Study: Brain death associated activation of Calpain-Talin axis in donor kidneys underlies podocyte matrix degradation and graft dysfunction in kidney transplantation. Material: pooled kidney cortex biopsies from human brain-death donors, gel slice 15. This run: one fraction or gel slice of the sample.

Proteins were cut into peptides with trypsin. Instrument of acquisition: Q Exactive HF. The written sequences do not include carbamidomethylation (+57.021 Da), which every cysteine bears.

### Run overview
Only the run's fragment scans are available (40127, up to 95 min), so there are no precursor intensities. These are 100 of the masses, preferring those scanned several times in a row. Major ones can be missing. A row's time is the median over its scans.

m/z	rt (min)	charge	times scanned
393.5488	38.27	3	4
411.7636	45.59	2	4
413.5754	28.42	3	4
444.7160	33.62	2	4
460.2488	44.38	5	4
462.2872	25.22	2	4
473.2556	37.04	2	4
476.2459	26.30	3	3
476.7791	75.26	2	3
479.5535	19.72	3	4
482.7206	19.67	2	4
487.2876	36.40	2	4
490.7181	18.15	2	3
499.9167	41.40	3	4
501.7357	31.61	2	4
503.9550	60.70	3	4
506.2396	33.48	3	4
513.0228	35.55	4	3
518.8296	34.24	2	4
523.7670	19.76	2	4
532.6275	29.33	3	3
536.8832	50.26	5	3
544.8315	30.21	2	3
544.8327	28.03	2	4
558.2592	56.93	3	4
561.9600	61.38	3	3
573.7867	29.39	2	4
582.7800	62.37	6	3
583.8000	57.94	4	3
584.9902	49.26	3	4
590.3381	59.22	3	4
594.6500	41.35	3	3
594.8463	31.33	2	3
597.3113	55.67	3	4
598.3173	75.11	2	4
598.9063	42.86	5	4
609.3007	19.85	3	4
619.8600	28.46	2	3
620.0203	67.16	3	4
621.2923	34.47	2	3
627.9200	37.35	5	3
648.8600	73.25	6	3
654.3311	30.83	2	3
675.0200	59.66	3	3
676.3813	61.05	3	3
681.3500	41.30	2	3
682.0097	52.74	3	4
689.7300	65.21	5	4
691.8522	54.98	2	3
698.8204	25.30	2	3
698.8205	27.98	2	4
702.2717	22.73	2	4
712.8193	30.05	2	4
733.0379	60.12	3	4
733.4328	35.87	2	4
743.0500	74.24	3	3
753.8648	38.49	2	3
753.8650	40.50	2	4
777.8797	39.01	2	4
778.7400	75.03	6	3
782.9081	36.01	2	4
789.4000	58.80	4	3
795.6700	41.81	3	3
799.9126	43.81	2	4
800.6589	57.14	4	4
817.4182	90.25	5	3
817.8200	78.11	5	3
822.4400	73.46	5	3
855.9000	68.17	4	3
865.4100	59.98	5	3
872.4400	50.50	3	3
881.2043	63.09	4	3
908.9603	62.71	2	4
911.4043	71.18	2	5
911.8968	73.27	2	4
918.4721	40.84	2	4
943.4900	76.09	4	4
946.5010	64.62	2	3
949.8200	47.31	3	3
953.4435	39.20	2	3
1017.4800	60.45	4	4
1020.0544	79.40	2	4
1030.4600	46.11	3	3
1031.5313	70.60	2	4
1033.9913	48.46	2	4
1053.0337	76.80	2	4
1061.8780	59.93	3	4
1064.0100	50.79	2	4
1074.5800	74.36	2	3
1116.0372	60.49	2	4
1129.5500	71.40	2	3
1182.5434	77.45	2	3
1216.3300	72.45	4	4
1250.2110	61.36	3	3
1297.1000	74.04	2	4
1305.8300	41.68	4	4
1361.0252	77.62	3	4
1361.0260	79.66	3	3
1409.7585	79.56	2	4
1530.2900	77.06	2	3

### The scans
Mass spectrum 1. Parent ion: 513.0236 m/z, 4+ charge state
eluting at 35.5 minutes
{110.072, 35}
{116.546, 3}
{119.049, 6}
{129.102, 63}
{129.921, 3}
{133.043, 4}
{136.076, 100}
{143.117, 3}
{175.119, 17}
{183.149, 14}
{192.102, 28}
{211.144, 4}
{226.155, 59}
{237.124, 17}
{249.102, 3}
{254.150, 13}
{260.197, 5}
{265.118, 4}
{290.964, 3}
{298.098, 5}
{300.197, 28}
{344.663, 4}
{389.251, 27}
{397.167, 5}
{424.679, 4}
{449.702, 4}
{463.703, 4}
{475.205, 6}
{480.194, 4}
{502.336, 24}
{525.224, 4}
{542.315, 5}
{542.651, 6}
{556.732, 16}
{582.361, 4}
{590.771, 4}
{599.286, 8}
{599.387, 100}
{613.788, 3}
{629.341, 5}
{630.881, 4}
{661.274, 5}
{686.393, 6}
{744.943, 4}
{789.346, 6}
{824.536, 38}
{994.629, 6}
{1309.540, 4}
Interpretation: YTCHVQHEGLPKPLTLR (prob. 0.99)
Protein: HLA class I histocompatibility antigen, B alpha chain (HLA-B, P01889) (or a close relative)
Labelled peaks: 136.076 -> imm(Y) | 599.387 -> y5 | 226.155 -> internal-PK | 824.536 -> y7 | 110.072 -> imm(H) | 300.197 -> y5++ | 389.251 -> y3 | 502.336 -> y4 | 237.124 -> a2 | 175.119 -> y1 | 556.732 -> b9++ | 183.149 -> internal-LP-CO | 686.393 -> y12-NH3++ | 542.651 -> y14+++ M+1 | 629.341 -> y16+++ | 661.274 -> b5 | 397.167 -> internal-CHV | 298.098 -> internal-CH | 542.315 -> y14+++ | 133.043 -> imm(C(cam)) | 630.881 -> y11++ | 582.361 -> y5-NH3 | 463.703 -> b7++ | 525.224 -> internal-CHVQ | 265.118 -> b2 | 211.144 -> internal-LP

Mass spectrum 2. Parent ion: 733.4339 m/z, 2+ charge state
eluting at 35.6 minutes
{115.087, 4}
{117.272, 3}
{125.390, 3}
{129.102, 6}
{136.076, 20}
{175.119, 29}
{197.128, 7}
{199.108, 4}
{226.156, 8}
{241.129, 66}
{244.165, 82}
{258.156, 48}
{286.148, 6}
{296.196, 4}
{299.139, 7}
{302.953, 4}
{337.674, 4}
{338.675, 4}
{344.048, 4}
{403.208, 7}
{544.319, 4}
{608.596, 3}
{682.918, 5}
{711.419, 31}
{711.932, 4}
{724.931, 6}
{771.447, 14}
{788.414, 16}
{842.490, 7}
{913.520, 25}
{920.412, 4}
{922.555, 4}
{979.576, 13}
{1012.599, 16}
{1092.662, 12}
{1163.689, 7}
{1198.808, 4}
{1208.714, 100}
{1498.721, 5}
Interpretation: TRPVVAAGAVGLAQR (prob. 0.99)
Protein: Medium-chain specific acyl-CoA dehydrogenase, mitochondrial (ACADM, P11310)
Labelled peaks: 1208.714 -> y13 | 241.129 -> b2-NH3 | 258.156 -> b2 | 175.119 -> y1 | 913.520 -> y10 | 1012.599 -> y11 | 771.447 -> y8 | 979.576 -> b11 | 1092.662 -> b12 | 197.128 -> internal-PV | 1163.689 -> b13 | 842.490 -> y9 | 286.148 -> y2-NH3 | 724.931 -> precursor-NH3++ | 682.918 -> y14++ | 922.555 -> b10 | 544.319 -> y5 | 296.196 -> internal-PVV

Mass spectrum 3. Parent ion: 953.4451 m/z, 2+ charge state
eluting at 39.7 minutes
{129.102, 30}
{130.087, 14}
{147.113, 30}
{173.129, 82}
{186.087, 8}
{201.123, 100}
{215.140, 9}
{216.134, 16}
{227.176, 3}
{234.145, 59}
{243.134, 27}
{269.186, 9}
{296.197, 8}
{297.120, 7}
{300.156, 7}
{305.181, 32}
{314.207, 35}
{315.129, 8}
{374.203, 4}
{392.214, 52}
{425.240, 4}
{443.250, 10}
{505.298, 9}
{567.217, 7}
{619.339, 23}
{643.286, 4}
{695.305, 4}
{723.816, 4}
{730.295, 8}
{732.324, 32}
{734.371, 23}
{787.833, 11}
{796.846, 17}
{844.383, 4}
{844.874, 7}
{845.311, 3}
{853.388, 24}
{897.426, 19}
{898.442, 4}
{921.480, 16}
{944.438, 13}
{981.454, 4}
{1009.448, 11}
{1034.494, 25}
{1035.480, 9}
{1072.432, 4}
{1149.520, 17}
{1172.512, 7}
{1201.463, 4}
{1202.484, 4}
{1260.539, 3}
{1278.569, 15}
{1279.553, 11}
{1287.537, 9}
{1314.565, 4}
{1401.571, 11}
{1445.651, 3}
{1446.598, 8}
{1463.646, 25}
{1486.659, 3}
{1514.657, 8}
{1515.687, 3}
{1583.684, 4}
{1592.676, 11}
Interpretation: SLLEGQEDHYN[Deamidated]NLSASK (prob. 0.99)
Protein: Keratin, type I cytoskeletal 19 (KRT19, P08727) (or a close relative)
Labelled peaks: 201.123 -> b2 | 173.129 -> a2 | 234.145 -> y2 | 392.214 -> y4 | 314.207 -> b3 | 732.324 -> y13++ | 305.181 -> y3 | 147.113 -> y1 | 129.102 -> y1-H2O | 243.134 -> internal-LE | 1463.646 -> y13 | 1034.494 -> y9 | 853.388 -> y15++ | 619.339 -> y6 | 734.371 -> y7 | 897.426 -> y8 | 1149.520 -> y10 | 796.846 -> y14++ | 216.134 -> y2-H2O | 1278.569 -> y11 | 130.087 -> y1-NH3 | 944.438 -> precursor-H2O++ | 1401.571 -> b12 | 1592.676 -> y14 | 787.833 -> y14-H2O++ | 1009.448 -> b9 | 443.250 -> b4 | 1287.537 -> b11 | 505.298 -> y5 | 215.140 -> internal-LE-CO | 1514.657 -> b13 | 315.129 -> internal-EGQ | 296.197 -> b3-H2O | 186.087 -> internal-GQ | 1446.598 -> y13-NH3 | 1172.512 -> b10 | 300.156 -> internal-LEG | 844.874 -> y15-NH3++ | 297.120 -> internal-EGQ-H2O | 844.383 -> y15-H2O++ | 723.816 -> y13-NH3++ | 374.203 -> y4-H2O | 1583.684 -> b14-H2O | 695.305 -> y12-NH3++ | 425.240 -> b4-H2O | 1260.539 -> y11-H2O | 227.176 -> internal-LL | 1445.651 -> y13-H2O

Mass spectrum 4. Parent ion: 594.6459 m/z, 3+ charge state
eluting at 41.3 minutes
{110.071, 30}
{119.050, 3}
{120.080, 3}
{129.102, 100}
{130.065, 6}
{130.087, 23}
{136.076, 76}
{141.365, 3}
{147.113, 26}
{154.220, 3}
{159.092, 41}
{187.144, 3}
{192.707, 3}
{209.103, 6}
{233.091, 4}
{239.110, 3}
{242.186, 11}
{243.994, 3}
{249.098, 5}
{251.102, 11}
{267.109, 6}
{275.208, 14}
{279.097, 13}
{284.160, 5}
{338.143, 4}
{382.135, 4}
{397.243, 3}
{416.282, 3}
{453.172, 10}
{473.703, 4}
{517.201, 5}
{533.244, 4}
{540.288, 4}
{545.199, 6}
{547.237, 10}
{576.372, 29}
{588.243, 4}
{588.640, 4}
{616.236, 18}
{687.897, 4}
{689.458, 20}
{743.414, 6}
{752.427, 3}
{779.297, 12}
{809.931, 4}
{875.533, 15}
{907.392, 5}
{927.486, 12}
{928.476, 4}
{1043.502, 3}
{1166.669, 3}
Interpretation: YDEHAYKWLSTLKK (prob. 0.99)
Protein: Gamma-butyrobetaine dioxygenase (BBOX1, O75936)
Labelled peaks: 129.102 -> y1-H2O | 136.076 -> imm(Y) | 159.092 -> imm(W) | 110.071 -> imm(H) | 576.372 -> y5 | 147.113 -> y1 | 130.087 -> y1-NH3 | 689.458 -> y6 | 616.236 -> b5 | 875.533 -> y7 | 275.208 -> y2 | 279.097 -> b2 | 779.297 -> b6 | 242.186 -> internal-LK | 251.102 -> a2 | 453.172 -> internal-DEHA | 547.237 -> b8++ | 267.109 -> internal-EH | 545.199 -> b4 | 743.414 -> y12-H2O++ | 209.103 -> internal-HA | 249.098 -> internal-EH-H2O | 517.201 -> a4 | 907.392 -> b7 | 382.135 -> internal-DEH | 588.243 -> a5 | 338.143 -> internal-EHA | 809.931 -> y13++ | 588.640 -> precursor-H2O+++ | 540.288 -> y13+++ | 687.897 -> y11++

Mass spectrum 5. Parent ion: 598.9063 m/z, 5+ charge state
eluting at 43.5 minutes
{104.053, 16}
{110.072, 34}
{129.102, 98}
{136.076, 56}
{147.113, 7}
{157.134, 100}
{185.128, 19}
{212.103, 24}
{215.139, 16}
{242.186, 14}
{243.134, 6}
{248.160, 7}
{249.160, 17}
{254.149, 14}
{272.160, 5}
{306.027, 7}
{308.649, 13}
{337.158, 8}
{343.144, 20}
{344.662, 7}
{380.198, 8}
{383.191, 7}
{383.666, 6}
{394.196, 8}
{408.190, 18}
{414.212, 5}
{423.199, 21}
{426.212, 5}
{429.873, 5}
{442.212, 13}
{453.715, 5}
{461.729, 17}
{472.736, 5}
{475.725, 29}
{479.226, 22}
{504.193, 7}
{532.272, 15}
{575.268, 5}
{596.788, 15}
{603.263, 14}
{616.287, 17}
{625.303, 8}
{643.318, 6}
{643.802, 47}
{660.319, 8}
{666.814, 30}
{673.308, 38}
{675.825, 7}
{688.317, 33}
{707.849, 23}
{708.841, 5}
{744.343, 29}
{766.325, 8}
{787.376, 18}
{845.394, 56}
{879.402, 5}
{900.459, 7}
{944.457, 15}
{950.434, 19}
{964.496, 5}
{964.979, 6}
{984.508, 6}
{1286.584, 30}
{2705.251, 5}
Interpretation: ALNDHHVYLEGTLLKPNMVTAGHACTK (prob. 0.99)
Protein: Fructose-bisphosphate aldolase B (ALDOB, P05062)
Labelled peaks: 157.134 -> a2 | 129.102 -> y1-H2O | 845.394 -> y8 | 136.076 -> imm(Y) | 643.802 -> y12++ | 673.308 -> y6 | 110.072 -> imm(H) | 688.317 -> b6 | 1286.584 -> y12 | 666.814 -> b12-H2O++ | 744.343 -> y7 | 475.725 -> b8++ | 212.103 -> internal-PN | 707.849 -> y13++ | 479.226 -> y4 | 423.199 -> y8++ | 343.144 -> internal-PNM | 185.128 -> b2 | 950.434 -> b8 | 408.190 -> y3 | 787.376 -> b7 | 616.287 -> y5 | 215.139 -> internal-TL | 104.053 -> imm(M) | 596.788 -> b10++ | 944.457 -> y9 | 532.272 -> b9++ | 254.149 -> internal-GTL-H2O | 242.186 -> internal-LK | 308.649 -> y5++ | 442.212 -> internal-PNMV | 337.158 -> y6++ | 394.196 -> b7++ | 625.303 -> b11++ | 660.319 -> a6 | 504.193 -> internal-NDHH | 147.113 -> y1 | 675.825 -> b12++ | 248.160 -> y2 | 344.662 -> b6++ | 243.134 -> internal-LE | 643.318 -> y18+++ | 964.496 -> y18++ | 272.160 -> internal-GTL | 472.736 -> y9++

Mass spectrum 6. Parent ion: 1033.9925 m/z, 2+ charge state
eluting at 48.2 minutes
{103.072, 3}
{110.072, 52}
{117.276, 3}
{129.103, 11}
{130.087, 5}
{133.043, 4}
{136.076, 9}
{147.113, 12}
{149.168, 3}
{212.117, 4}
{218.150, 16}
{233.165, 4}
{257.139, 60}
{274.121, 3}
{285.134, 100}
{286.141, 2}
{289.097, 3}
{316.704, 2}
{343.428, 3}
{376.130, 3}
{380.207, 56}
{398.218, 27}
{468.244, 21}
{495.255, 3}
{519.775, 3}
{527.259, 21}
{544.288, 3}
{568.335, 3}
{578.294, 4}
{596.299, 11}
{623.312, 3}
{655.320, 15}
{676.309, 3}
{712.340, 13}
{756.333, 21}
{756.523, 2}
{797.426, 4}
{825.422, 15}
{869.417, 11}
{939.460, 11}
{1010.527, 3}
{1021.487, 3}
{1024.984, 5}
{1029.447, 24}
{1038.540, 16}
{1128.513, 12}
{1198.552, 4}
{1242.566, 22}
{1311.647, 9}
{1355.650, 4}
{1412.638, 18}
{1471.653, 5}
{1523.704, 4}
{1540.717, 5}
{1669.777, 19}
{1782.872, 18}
Interpretation: HFIEQGINVCLCQSYAK (prob. 0.99)
Protein: Aspartate aminotransferase, mitochondrial (GOT2, P00505)
Labelled peaks: 285.134 -> b2 | 257.139 -> a2 | 380.207 -> b3-H2O | 110.072 -> imm(H) | 398.218 -> b3 | 1029.447 -> y8 | 1242.566 -> y10 | 527.259 -> b4 | 468.244 -> y4 | 756.333 -> y6 | 1669.777 -> y14 | 1782.872 -> y15 | 1038.540 -> b9 | 218.150 -> y2 | 825.422 -> b7 | 655.320 -> b5 | 712.340 -> b6 | 1128.513 -> y9 | 147.113 -> y1 | 939.460 -> b8 | 129.103 -> y1-H2O | 596.299 -> y5 | 869.417 -> y7 | 136.076 -> imm(Y) | 1311.647 -> b11 | 1024.984 -> precursor-H2O++ | 1540.717 -> y13 | 130.087 -> y1-NH3 | 1355.650 -> y11 | 1523.704 -> y13-NH3 | 1198.552 -> b10 | 578.294 -> y5-H2O | 797.426 -> a7 | 133.043 -> imm(C(cam)) | 519.775 -> b9++ | 289.097 -> internal-CQ | 376.130 -> internal-CQS | 274.121 -> internal-CL

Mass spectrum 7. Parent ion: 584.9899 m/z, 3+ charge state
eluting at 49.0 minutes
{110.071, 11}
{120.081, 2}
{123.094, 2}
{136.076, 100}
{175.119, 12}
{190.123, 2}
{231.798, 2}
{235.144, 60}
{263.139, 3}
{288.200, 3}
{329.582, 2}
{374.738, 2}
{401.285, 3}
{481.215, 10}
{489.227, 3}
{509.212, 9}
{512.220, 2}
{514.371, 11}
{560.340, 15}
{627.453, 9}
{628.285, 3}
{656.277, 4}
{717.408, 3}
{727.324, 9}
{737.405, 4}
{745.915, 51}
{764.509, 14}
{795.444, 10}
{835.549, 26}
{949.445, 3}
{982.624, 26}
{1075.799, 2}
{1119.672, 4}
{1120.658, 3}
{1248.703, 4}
Interpretation: YVGGQEHFAHLLILR (prob. 0.99)
Protein: Alpha-1-acid glycoprotein 1 (ORM1, P02763)
Labelled peaks: 136.076 -> imm(Y) | 235.144 -> a2 | 745.915 -> y13++ | 982.624 -> y8 | 835.549 -> y7 | 560.340 -> y9++ | 764.509 -> y6 | 175.119 -> y1 | 110.071 -> imm(H) | 514.371 -> y4 | 795.444 -> y14++ | 627.453 -> y5 | 1119.672 -> y9 | 737.405 -> y13-NH3++ | 1248.703 -> y10 | 401.285 -> y3 | 717.408 -> y12++ | 263.139 -> b2 | 288.200 -> y2 | 120.081 -> imm(F)

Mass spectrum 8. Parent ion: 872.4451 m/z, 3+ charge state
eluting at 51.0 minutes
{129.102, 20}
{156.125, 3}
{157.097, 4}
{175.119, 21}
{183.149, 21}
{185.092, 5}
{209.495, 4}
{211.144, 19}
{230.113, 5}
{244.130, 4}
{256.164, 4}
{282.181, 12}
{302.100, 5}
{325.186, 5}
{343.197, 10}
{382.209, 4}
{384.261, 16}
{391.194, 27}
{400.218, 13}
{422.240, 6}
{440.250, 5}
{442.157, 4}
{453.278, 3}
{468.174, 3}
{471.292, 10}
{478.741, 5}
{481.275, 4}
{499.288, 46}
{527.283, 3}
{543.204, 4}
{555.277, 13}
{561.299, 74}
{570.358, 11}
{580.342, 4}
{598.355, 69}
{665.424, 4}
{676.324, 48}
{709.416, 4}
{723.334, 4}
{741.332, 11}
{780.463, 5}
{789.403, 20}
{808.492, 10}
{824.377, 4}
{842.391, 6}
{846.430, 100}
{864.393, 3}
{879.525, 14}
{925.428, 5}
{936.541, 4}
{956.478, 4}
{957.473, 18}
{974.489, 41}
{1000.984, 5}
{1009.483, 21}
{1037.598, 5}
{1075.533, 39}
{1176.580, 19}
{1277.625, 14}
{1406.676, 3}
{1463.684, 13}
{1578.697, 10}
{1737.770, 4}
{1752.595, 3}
Interpretation: VDKGVVPLAGTDGETTTQGLDGLSER (prob. 0.99)
Protein: Fructose-bisphosphate aldolase C (ALDOC, P09972)
Labelled peaks: 846.430 -> y8 | 561.299 -> y5 | 598.355 -> b6 | 676.324 -> y6 | 499.288 -> b5 | 974.489 -> y9 | 1075.533 -> y10 | 391.194 -> y3 | 183.149 -> internal-PL-CO | 1009.483 -> y20++ | 175.119 -> y1 | 129.102 -> internal-GV-CO | 789.403 -> y7 | 1176.580 -> y11 | 211.144 -> internal-PL | 957.473 -> y9-NH3 | 384.261 -> internal-KGVV | 1277.625 -> y12 | 879.525 -> b9 | 400.218 -> b4 | 1463.684 -> y14 | 555.277 -> internal-PLAGTD | 282.181 -> internal-PLA | 570.358 -> a6 | 471.292 -> a5 | 808.492 -> b8 | 343.197 -> b3 | 478.741 -> y9-H2O++ | 302.100 -> internal-DGE | 440.250 -> internal-PLAGT | 325.186 -> b3-H2O | 1037.598 -> b11 | 1000.984 -> y20-NH3++ | 230.113 -> internal-TQ | 723.334 -> y14-H2O++ | 256.164 -> internal-GVV | 382.209 -> b4-H2O | 157.097 -> internal-GV | 244.130 -> y4-NH3++ | 936.541 -> b10 | 580.342 -> b6-H2O | 956.478 -> y9-H2O | 481.275 -> b5-H2O | 1406.676 -> y13

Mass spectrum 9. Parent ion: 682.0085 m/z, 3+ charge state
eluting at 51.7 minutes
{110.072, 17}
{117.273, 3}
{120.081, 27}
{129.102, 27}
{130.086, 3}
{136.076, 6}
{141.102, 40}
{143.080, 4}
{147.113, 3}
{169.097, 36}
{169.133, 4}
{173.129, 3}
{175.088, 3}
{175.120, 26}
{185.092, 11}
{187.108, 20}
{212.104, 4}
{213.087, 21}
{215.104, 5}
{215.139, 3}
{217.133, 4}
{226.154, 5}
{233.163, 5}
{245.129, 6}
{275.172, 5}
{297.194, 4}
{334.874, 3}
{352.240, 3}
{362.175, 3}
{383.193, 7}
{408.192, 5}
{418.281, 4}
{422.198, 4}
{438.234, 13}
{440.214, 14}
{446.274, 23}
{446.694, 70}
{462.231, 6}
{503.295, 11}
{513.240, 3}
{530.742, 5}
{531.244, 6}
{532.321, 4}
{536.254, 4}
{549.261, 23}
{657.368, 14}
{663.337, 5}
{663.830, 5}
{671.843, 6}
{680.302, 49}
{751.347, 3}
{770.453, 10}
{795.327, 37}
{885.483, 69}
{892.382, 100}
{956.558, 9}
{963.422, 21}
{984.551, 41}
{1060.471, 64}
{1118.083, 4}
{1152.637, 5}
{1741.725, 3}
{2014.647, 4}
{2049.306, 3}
Interpretation: KGFIGPGIDVPAPDMSTGER (prob. 0.99)
Protein: Glutamate dehydrogenase 1, mitochondrial (GLUD1, P00367)
Labelled peaks: 892.382 -> y8 | 446.694 -> y8++ | 885.483 -> b9 | 1060.471 -> y10 | 680.302 -> y6 | 984.551 -> b10 | 795.327 -> y7 | 169.097 -> b2-NH3 | 120.081 -> imm(F) | 175.120 -> y1 | 549.261 -> y5 | 446.274 -> b4 | 963.422 -> y9 | 213.087 -> internal-PD | 187.108 -> internal-DV-CO | 657.368 -> b7 | 503.295 -> b5 | 185.092 -> internal-PD-CO | 770.453 -> b8 | 956.558 -> a10 | 383.193 -> internal-PGID | 531.244 -> y5-H2O | 462.231 -> y4 | 1152.637 -> b12 | 215.104 -> internal-DV | 530.742 -> y10++ | 418.281 -> a4 | 212.104 -> internal-GPG

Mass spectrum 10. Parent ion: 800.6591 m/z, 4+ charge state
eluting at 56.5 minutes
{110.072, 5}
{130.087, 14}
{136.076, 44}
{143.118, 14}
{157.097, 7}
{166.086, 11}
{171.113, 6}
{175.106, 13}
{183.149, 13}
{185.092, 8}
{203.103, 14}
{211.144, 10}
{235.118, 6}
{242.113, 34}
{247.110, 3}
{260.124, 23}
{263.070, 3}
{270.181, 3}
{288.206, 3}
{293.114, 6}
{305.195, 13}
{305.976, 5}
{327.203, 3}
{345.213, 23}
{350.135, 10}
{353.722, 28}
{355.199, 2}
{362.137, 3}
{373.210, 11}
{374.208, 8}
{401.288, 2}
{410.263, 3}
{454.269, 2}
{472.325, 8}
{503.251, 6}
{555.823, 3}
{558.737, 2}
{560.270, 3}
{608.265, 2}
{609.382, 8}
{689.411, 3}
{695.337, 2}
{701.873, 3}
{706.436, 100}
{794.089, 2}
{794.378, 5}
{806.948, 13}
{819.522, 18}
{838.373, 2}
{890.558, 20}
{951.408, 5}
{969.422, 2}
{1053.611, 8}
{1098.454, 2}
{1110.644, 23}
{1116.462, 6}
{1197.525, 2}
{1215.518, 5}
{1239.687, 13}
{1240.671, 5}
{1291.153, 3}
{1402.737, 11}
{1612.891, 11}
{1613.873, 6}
Interpretation: TTGIVM[Oxidation]DSGDGVTHTVPIYEGYALPHAILR (prob. 0.99)
Protein: Actin, cytoplasmic 1 (ACTB, P60709) (or a close relative)
Labelled peaks: 706.436 -> y6 | 136.076 -> imm(Y) | 242.113 -> b3-H2O | 353.722 -> y6++ | 345.213 -> y6-NH3++ | 1110.644 -> y10 | 260.124 -> b3 | 890.558 -> y8 | 819.522 -> y7 | 143.118 -> internal-GI-CO | 203.103 -> b2 | 175.106 -> a2 | 1239.687 -> y11 | 183.149 -> internal-PI-CO | 305.195 -> y5++ | 806.948 -> y14++ | 373.210 -> b4 | 1402.737 -> y12 | 1612.891 -> y14 | 211.144 -> internal-PI | 350.135 -> internal-YEG | 609.382 -> y5 | 472.325 -> y4 | 374.208 -> internal-PIY | 185.092 -> b2-H2O | 1053.611 -> y9 | 157.097 -> internal-GV | 503.251 -> internal-PIYE | 171.113 -> internal-GI | 235.118 -> internal-PH | 293.114 -> internal-YE | 110.072 -> imm(H) | 794.378 -> b16++ | 555.823 -> y10++ | 560.270 -> internal-PIYEG | 362.137 -> internal-VM[Oxidation]D | 263.070 -> internal-M[Oxidation]D | 270.181 -> internal-GIV | 1291.153 -> y24++ | 689.411 -> y6-NH3 | 288.206 -> y2 | 247.110 -> internal-VM[Oxidation] | 410.263 -> y7++ | 701.873 -> y12++ | 355.199 -> b4-H2O | 454.269 -> b5-H2O | 401.288 -> y3

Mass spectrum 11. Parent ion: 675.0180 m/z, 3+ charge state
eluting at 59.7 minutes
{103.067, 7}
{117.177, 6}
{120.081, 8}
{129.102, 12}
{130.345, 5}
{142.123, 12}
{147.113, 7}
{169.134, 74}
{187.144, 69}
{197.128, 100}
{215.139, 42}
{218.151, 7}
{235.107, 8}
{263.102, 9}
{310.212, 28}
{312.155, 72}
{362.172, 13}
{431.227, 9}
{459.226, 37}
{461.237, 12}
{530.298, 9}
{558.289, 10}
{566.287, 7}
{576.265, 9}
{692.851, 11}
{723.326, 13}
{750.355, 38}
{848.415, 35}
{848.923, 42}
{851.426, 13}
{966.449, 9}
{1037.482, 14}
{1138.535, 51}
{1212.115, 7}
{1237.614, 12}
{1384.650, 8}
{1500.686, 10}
Interpretation: ITLPVDFVTADKFDENAK (prob. 0.99)
Protein: Phosphoglycerate kinase 1 (PGK1, P00558)
Labelled peaks: 197.128 -> b2-H2O | 312.155 -> internal-PVD | 187.144 -> a2 | 1138.535 -> y10 | 215.139 -> b2 | 848.923 -> y15++ M+1 | 750.355 -> y13++ | 459.226 -> internal-PVDF | 848.415 -> y15++ | 310.212 -> b3-H2O | 1037.482 -> y9 | 362.172 -> y6++ | 723.326 -> y6 | 851.426 -> y7 | 1237.614 -> y11 | 461.237 -> y4 | 129.102 -> y1-H2O | 692.851 -> y12++ | 558.289 -> internal-PVDFV | 263.102 -> internal-DF | 966.449 -> y8 | 576.265 -> y5 | 120.081 -> imm(F) | 235.107 -> internal-DF-CO | 1384.650 -> y12 | 147.113 -> y1 | 218.151 -> y2

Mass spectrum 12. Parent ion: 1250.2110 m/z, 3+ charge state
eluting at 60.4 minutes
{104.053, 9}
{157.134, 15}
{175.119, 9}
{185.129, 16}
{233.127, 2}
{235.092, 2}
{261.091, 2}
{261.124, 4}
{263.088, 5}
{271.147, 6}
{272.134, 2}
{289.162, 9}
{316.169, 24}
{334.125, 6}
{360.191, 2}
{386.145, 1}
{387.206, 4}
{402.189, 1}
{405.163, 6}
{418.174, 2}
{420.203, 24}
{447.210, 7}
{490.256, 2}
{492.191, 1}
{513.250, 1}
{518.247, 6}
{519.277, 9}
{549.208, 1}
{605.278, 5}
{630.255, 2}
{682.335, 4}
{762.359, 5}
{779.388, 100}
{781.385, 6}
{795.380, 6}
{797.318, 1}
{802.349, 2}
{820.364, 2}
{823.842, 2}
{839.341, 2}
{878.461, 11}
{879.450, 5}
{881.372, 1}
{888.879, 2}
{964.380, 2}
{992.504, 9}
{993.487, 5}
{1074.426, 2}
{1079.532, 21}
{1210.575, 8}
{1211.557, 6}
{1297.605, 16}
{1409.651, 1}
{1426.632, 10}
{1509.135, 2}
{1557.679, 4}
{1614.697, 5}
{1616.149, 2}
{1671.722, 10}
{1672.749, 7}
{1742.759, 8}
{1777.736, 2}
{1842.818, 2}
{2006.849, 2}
Interpretation: AIMMASQSLM[Oxidation]CGHQDVMVAGGMESMSNVPYVMNR (prob. 0.95)
Protein: Acetyl-CoA acetyltransferase, mitochondrial (ACAT1, P24752)
Labelled peaks: 779.388 -> y6 | 316.169 -> b3 | 420.203 -> y3 | 1079.532 -> y9 | 1297.605 -> y11 | 185.129 -> b2 | 157.134 -> a2 | 878.461 -> y7 | 1426.632 -> y12 | 1671.722 -> y15 | 175.119 -> y1 | 992.504 -> y8 | 104.053 -> imm(M) | 289.162 -> y2 | 519.277 -> y4 | 1210.575 -> y10 | 1742.759 -> y16 | 447.210 -> b4 | 518.247 -> b5 | 334.125 -> internal-MMA | 263.088 -> internal-MM | 762.359 -> y6-NH3 | 1614.697 -> y14 | 605.278 -> b6 | 261.124 -> internal-PY | 682.335 -> y5 | 1557.679 -> y13 | 490.256 -> a5 | 888.879 -> b16++ | 360.191 -> internal-VPY | 839.341 -> b15++ | 272.134 -> y2-NH3 | 820.364 -> b8 | 233.127 -> internal-PY-CO | 261.091 -> internal-ME | 235.092 -> internal-MM-CO | 2006.849 -> b18 | 802.349 -> b8-H2O | 418.174 -> internal-MASQ | 402.189 -> y3-H2O

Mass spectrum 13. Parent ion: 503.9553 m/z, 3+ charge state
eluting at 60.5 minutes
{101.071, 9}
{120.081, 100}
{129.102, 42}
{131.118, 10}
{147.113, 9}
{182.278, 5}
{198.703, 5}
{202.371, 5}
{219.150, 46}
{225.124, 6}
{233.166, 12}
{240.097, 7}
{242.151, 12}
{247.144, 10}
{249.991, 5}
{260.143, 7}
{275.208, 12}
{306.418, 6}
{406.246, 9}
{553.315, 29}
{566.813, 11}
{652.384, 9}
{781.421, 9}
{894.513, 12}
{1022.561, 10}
Interpretation: VFLQQLEVFMKK (prob. 0.99)
Protein: Betaine--homocysteine S-methyltransferase 1 (BHMT, Q93088)
Labelled peaks: 120.081 -> imm(F) | 219.150 -> a2 | 129.102 -> y1-H2O | 553.315 -> y4 | 242.151 -> internal-LQ | 275.208 -> y2 | 894.513 -> y7 | 566.813 -> y9-H2O++ | 1022.561 -> y8 | 247.144 -> b2 | 406.246 -> y3 | 101.071 -> imm(Q) | 781.421 -> y6 | 147.113 -> y1 | 652.384 -> y5 | 260.143 -> internal-MK

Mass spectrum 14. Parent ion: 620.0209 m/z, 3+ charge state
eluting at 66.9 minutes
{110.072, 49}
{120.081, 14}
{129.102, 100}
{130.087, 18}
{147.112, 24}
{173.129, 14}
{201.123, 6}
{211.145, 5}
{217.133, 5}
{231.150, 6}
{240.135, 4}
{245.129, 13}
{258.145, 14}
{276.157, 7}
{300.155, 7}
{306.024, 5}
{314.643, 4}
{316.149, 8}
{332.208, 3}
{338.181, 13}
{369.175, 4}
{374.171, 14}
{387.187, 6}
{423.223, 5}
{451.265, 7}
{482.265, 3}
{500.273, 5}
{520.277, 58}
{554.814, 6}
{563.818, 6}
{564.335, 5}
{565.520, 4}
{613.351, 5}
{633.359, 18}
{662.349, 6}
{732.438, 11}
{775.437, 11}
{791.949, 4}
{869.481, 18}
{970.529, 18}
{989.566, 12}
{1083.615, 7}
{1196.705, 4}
Interpretation: KFSLDALITHVLPFEK (prob. 0.99)
Protein: All-trans-retinol dehydrogenase [NAD(+)] ADH1B (ADH1B, P00325) (or a close relative)
Labelled peaks: 129.102 -> y1-H2O | 520.277 -> y4 | 110.072 -> imm(H) | 147.112 -> y1 | 633.359 -> y5 | 130.087 -> y1-NH3 | 970.529 -> y8 | 869.481 -> y7 | 120.081 -> imm(F) | 173.129 -> internal-SL-CO | 258.145 -> y2-H2O | 374.171 -> internal-PFE | 338.181 -> internal-THV | 245.129 -> internal-PF | 989.566 -> b9 | 775.437 -> b7 | 732.438 -> y6 | 316.149 -> internal-SLD | 451.265 -> internal-ITHV | 1083.615 -> y9 | 300.155 -> internal-LDA | 276.157 -> y2 | 563.818 -> b10++ | 201.123 -> internal-SL | 554.814 -> b10-H2O++ | 387.187 -> internal-SLDA | 662.349 -> b6 | 217.133 -> internal-PF-CO | 423.223 -> y3 | 211.145 -> internal-LP | 613.351 -> b11++ | 1196.705 -> y10 | 791.949 -> b14++

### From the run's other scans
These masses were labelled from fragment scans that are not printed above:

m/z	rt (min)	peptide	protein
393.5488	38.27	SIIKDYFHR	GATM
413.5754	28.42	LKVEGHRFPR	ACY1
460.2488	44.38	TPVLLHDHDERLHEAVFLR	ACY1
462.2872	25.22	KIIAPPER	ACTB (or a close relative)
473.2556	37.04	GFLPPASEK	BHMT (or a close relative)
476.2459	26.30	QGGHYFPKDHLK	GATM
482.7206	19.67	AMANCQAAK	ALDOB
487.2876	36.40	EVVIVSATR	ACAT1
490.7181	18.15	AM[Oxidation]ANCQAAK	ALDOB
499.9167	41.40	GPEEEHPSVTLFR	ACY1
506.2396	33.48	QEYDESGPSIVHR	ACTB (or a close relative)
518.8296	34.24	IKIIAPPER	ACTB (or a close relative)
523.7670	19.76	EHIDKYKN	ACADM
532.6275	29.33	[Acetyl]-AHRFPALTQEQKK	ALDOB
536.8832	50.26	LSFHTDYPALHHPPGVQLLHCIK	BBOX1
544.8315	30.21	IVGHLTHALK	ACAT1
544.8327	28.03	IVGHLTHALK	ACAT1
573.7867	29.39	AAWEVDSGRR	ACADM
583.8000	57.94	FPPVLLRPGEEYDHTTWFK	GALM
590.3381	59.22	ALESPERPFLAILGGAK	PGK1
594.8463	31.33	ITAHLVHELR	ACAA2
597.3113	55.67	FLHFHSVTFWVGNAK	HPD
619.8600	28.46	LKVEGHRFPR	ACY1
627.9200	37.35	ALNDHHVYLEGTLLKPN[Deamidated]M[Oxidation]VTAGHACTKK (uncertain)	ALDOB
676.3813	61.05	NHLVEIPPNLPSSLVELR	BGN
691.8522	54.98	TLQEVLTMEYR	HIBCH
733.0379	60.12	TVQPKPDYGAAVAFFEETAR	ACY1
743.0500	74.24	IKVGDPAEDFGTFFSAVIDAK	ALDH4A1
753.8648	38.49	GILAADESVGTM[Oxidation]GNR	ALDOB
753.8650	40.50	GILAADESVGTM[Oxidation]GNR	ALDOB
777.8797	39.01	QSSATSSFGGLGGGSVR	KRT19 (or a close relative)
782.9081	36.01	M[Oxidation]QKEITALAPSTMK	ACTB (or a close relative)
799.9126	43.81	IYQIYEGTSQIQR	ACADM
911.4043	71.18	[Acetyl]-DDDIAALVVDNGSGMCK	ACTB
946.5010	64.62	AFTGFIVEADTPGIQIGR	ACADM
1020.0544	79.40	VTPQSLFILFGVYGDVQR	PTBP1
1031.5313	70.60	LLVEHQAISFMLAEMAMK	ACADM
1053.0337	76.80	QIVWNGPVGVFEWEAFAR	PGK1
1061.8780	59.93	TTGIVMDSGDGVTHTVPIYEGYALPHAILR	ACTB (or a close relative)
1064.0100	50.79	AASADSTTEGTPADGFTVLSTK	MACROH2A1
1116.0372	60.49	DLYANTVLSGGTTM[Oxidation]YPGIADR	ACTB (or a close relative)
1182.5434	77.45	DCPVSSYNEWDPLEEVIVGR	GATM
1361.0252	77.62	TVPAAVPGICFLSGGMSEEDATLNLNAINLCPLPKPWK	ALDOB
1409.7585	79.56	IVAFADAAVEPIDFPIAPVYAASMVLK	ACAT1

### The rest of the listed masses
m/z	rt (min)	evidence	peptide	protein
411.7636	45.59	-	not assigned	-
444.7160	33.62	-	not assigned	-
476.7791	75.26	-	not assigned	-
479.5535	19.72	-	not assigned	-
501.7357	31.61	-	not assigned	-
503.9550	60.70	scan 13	VFLQQLEVFMKK	BHMT
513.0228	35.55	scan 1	YTCHVQHEGLPKPLTLR	HLA-B (or a close relative)
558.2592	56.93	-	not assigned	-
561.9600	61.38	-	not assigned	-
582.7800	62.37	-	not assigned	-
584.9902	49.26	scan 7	YVGGQEHFAHLLILR	ORM1
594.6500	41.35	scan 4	YDEHAYKWLSTLKK	BBOX1
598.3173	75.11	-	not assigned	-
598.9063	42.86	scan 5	ALNDHHVYLEGTLLKPNMVTAGHACTK	ALDOB
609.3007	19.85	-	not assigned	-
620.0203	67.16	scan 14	KFSLDALITHVLPFEK	ADH1B (or a close relative)
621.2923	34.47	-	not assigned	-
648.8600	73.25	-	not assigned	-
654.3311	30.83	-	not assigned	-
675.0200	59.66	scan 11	ITLPVDFVTADKFDENAK	PGK1
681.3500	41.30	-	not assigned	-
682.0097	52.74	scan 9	KGFIGPGIDVPAPDMSTGER	GLUD1
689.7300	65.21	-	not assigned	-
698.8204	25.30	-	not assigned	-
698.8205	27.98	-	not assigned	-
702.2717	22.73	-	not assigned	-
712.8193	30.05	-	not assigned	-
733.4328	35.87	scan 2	TRPVVAAGAVGLAQR	ACADM
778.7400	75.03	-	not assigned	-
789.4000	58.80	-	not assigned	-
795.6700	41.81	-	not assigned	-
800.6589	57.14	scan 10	TTGIVM[Oxidation]DSGDGVTHTVPIYEGYALPHAILR	ACTB (or a close relative)
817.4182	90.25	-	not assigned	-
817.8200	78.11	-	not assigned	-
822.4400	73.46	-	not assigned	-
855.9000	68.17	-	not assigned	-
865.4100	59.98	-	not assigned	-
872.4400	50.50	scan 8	VDKGVVPLAGTDGETTTQGLDGLSER	ALDOC
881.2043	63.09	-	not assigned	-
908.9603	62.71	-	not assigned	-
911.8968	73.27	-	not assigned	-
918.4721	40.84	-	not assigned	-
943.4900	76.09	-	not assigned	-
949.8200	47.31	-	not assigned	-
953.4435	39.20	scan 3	SLLEGQEDHYN[Deamidated]NLSASK	KRT19 (or a close relative)
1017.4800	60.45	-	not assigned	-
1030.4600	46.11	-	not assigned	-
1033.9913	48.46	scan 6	HFIEQGINVCLCQSYAK	GOT2
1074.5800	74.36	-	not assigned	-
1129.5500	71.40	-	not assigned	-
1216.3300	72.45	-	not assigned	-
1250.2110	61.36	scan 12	AIMMASQSLM[Oxidation]CGHQDVMVAGGMESMSNVPYVMNR	ACAT1
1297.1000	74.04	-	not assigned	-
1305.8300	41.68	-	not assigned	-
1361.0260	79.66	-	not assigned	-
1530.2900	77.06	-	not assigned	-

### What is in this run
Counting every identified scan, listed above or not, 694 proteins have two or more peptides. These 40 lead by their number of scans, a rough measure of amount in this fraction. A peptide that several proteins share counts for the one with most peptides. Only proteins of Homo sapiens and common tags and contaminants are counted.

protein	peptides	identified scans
Actin, cytoplasmic 1 (ACTB, P60709)	64	631
Fructose-bisphosphate aldolase B (ALDOB, P05062)	53	300
Acetyl-CoA acetyltransferase, mitochondrial (ACAT1, P24752)	52	225
3-ketoacyl-CoA thiolase, mitochondrial (ACAA2, P42765)	45	192
Aminoacylase-1 (ACY1, Q03154)	38	142
Medium-chain specific acyl-CoA dehydrogenase, mitochondrial (ACADM, P11310)	42	129
Glycine amidinotransferase, mitochondrial (GATM, P50440)	46	122
Phosphoglycerate kinase 1 (PGK1, P00558)	44	121
Fructose-bisphosphate aldolase A (ALDOA, P04075)	39	114
Aspartate aminotransferase, mitochondrial (GOT2, P00505)	38	110
Keratin, type I cytoskeletal 19 (KRT19, P08727)	42	105
Betaine--homocysteine S-methyltransferase 1 (BHMT, Q93088)	35	98
Succinate--CoA ligase [GDP-forming] subunit beta, mitochondrial (SUCLG2, Q96I99)	47	90
Albumin (ALB, P02768)	40	76
Creatine kinase B-type (CKB, P12277)	27	74
Short/branched chain specific acyl-CoA dehydrogenase, mitochondrial (ACADSB, P45954)	29	63
Aspartate aminotransferase, cytoplasmic (GOT1, P17174)	34	62
Pyruvate dehydrogenase E1 component subunit alpha, somatic form, mitochondrial (PDHA1, P08559)	37	59
Gamma-butyrobetaine dioxygenase (BBOX1, O75936)	33	59
2',3'-cyclic-nucleotide 3'-phosphodiesterase (CNP, P09543)	40	58
Enoyl-CoA delta isomerase 2 (ECI2, O75521)	32	56
3-ketoacyl-CoA thiolase, peroxisomal (ACAA1, P09110)	28	54
Actin, aortic smooth muscle (ACTA2, P62736)	17	54
Succinate--CoA ligase [ADP-forming] subunit beta, mitochondrial (SUCLA2, Q9P2R7)	34	53
Isocitrate dehydrogenase [NADP], mitochondrial (IDH2, P48735)	32	48
Isovaleryl-CoA dehydrogenase, mitochondrial (IVD, P26440)	25	47
Isocitrate dehydrogenase [NADP] cytoplasmic (IDH1, O75874)	30	46
All-trans-retinol dehydrogenase [NAD(+)] ADH1B (ADH1B, P00325)	29	46
4-hydroxyphenylpyruvate dioxygenase (HPD, P32754)	26	46
Serpin B6 (SERPINB6, P35237)	23	44
Heterogeneous nuclear ribonucleoprotein D0 (HNRNPD, Q14103)	29	43
ATP synthase F(1) complex subunit alpha, mitochondrial (ATP5F1A, P25705)	30	42
Asporin (ASPN, Q9BXN1)	30	41
Fumarylacetoacetase (FAH, P16930)	21	41
Phosphoenolpyruvate carboxykinase [GTP], mitochondrial (PCK2, Q16822)	32	40
Adenosylhomocysteinase (AHCY, P23526)	28	40
Ferrochelatase, mitochondrial (FECH, P22830)	22	40
Actin-related protein 2 (ACTR2, P61160)	29	39
Sorbitol dehydrogenase (SORD, Q00796)	26	39
Alpha-1-antitrypsin (SERPINA1, P01009)	22	39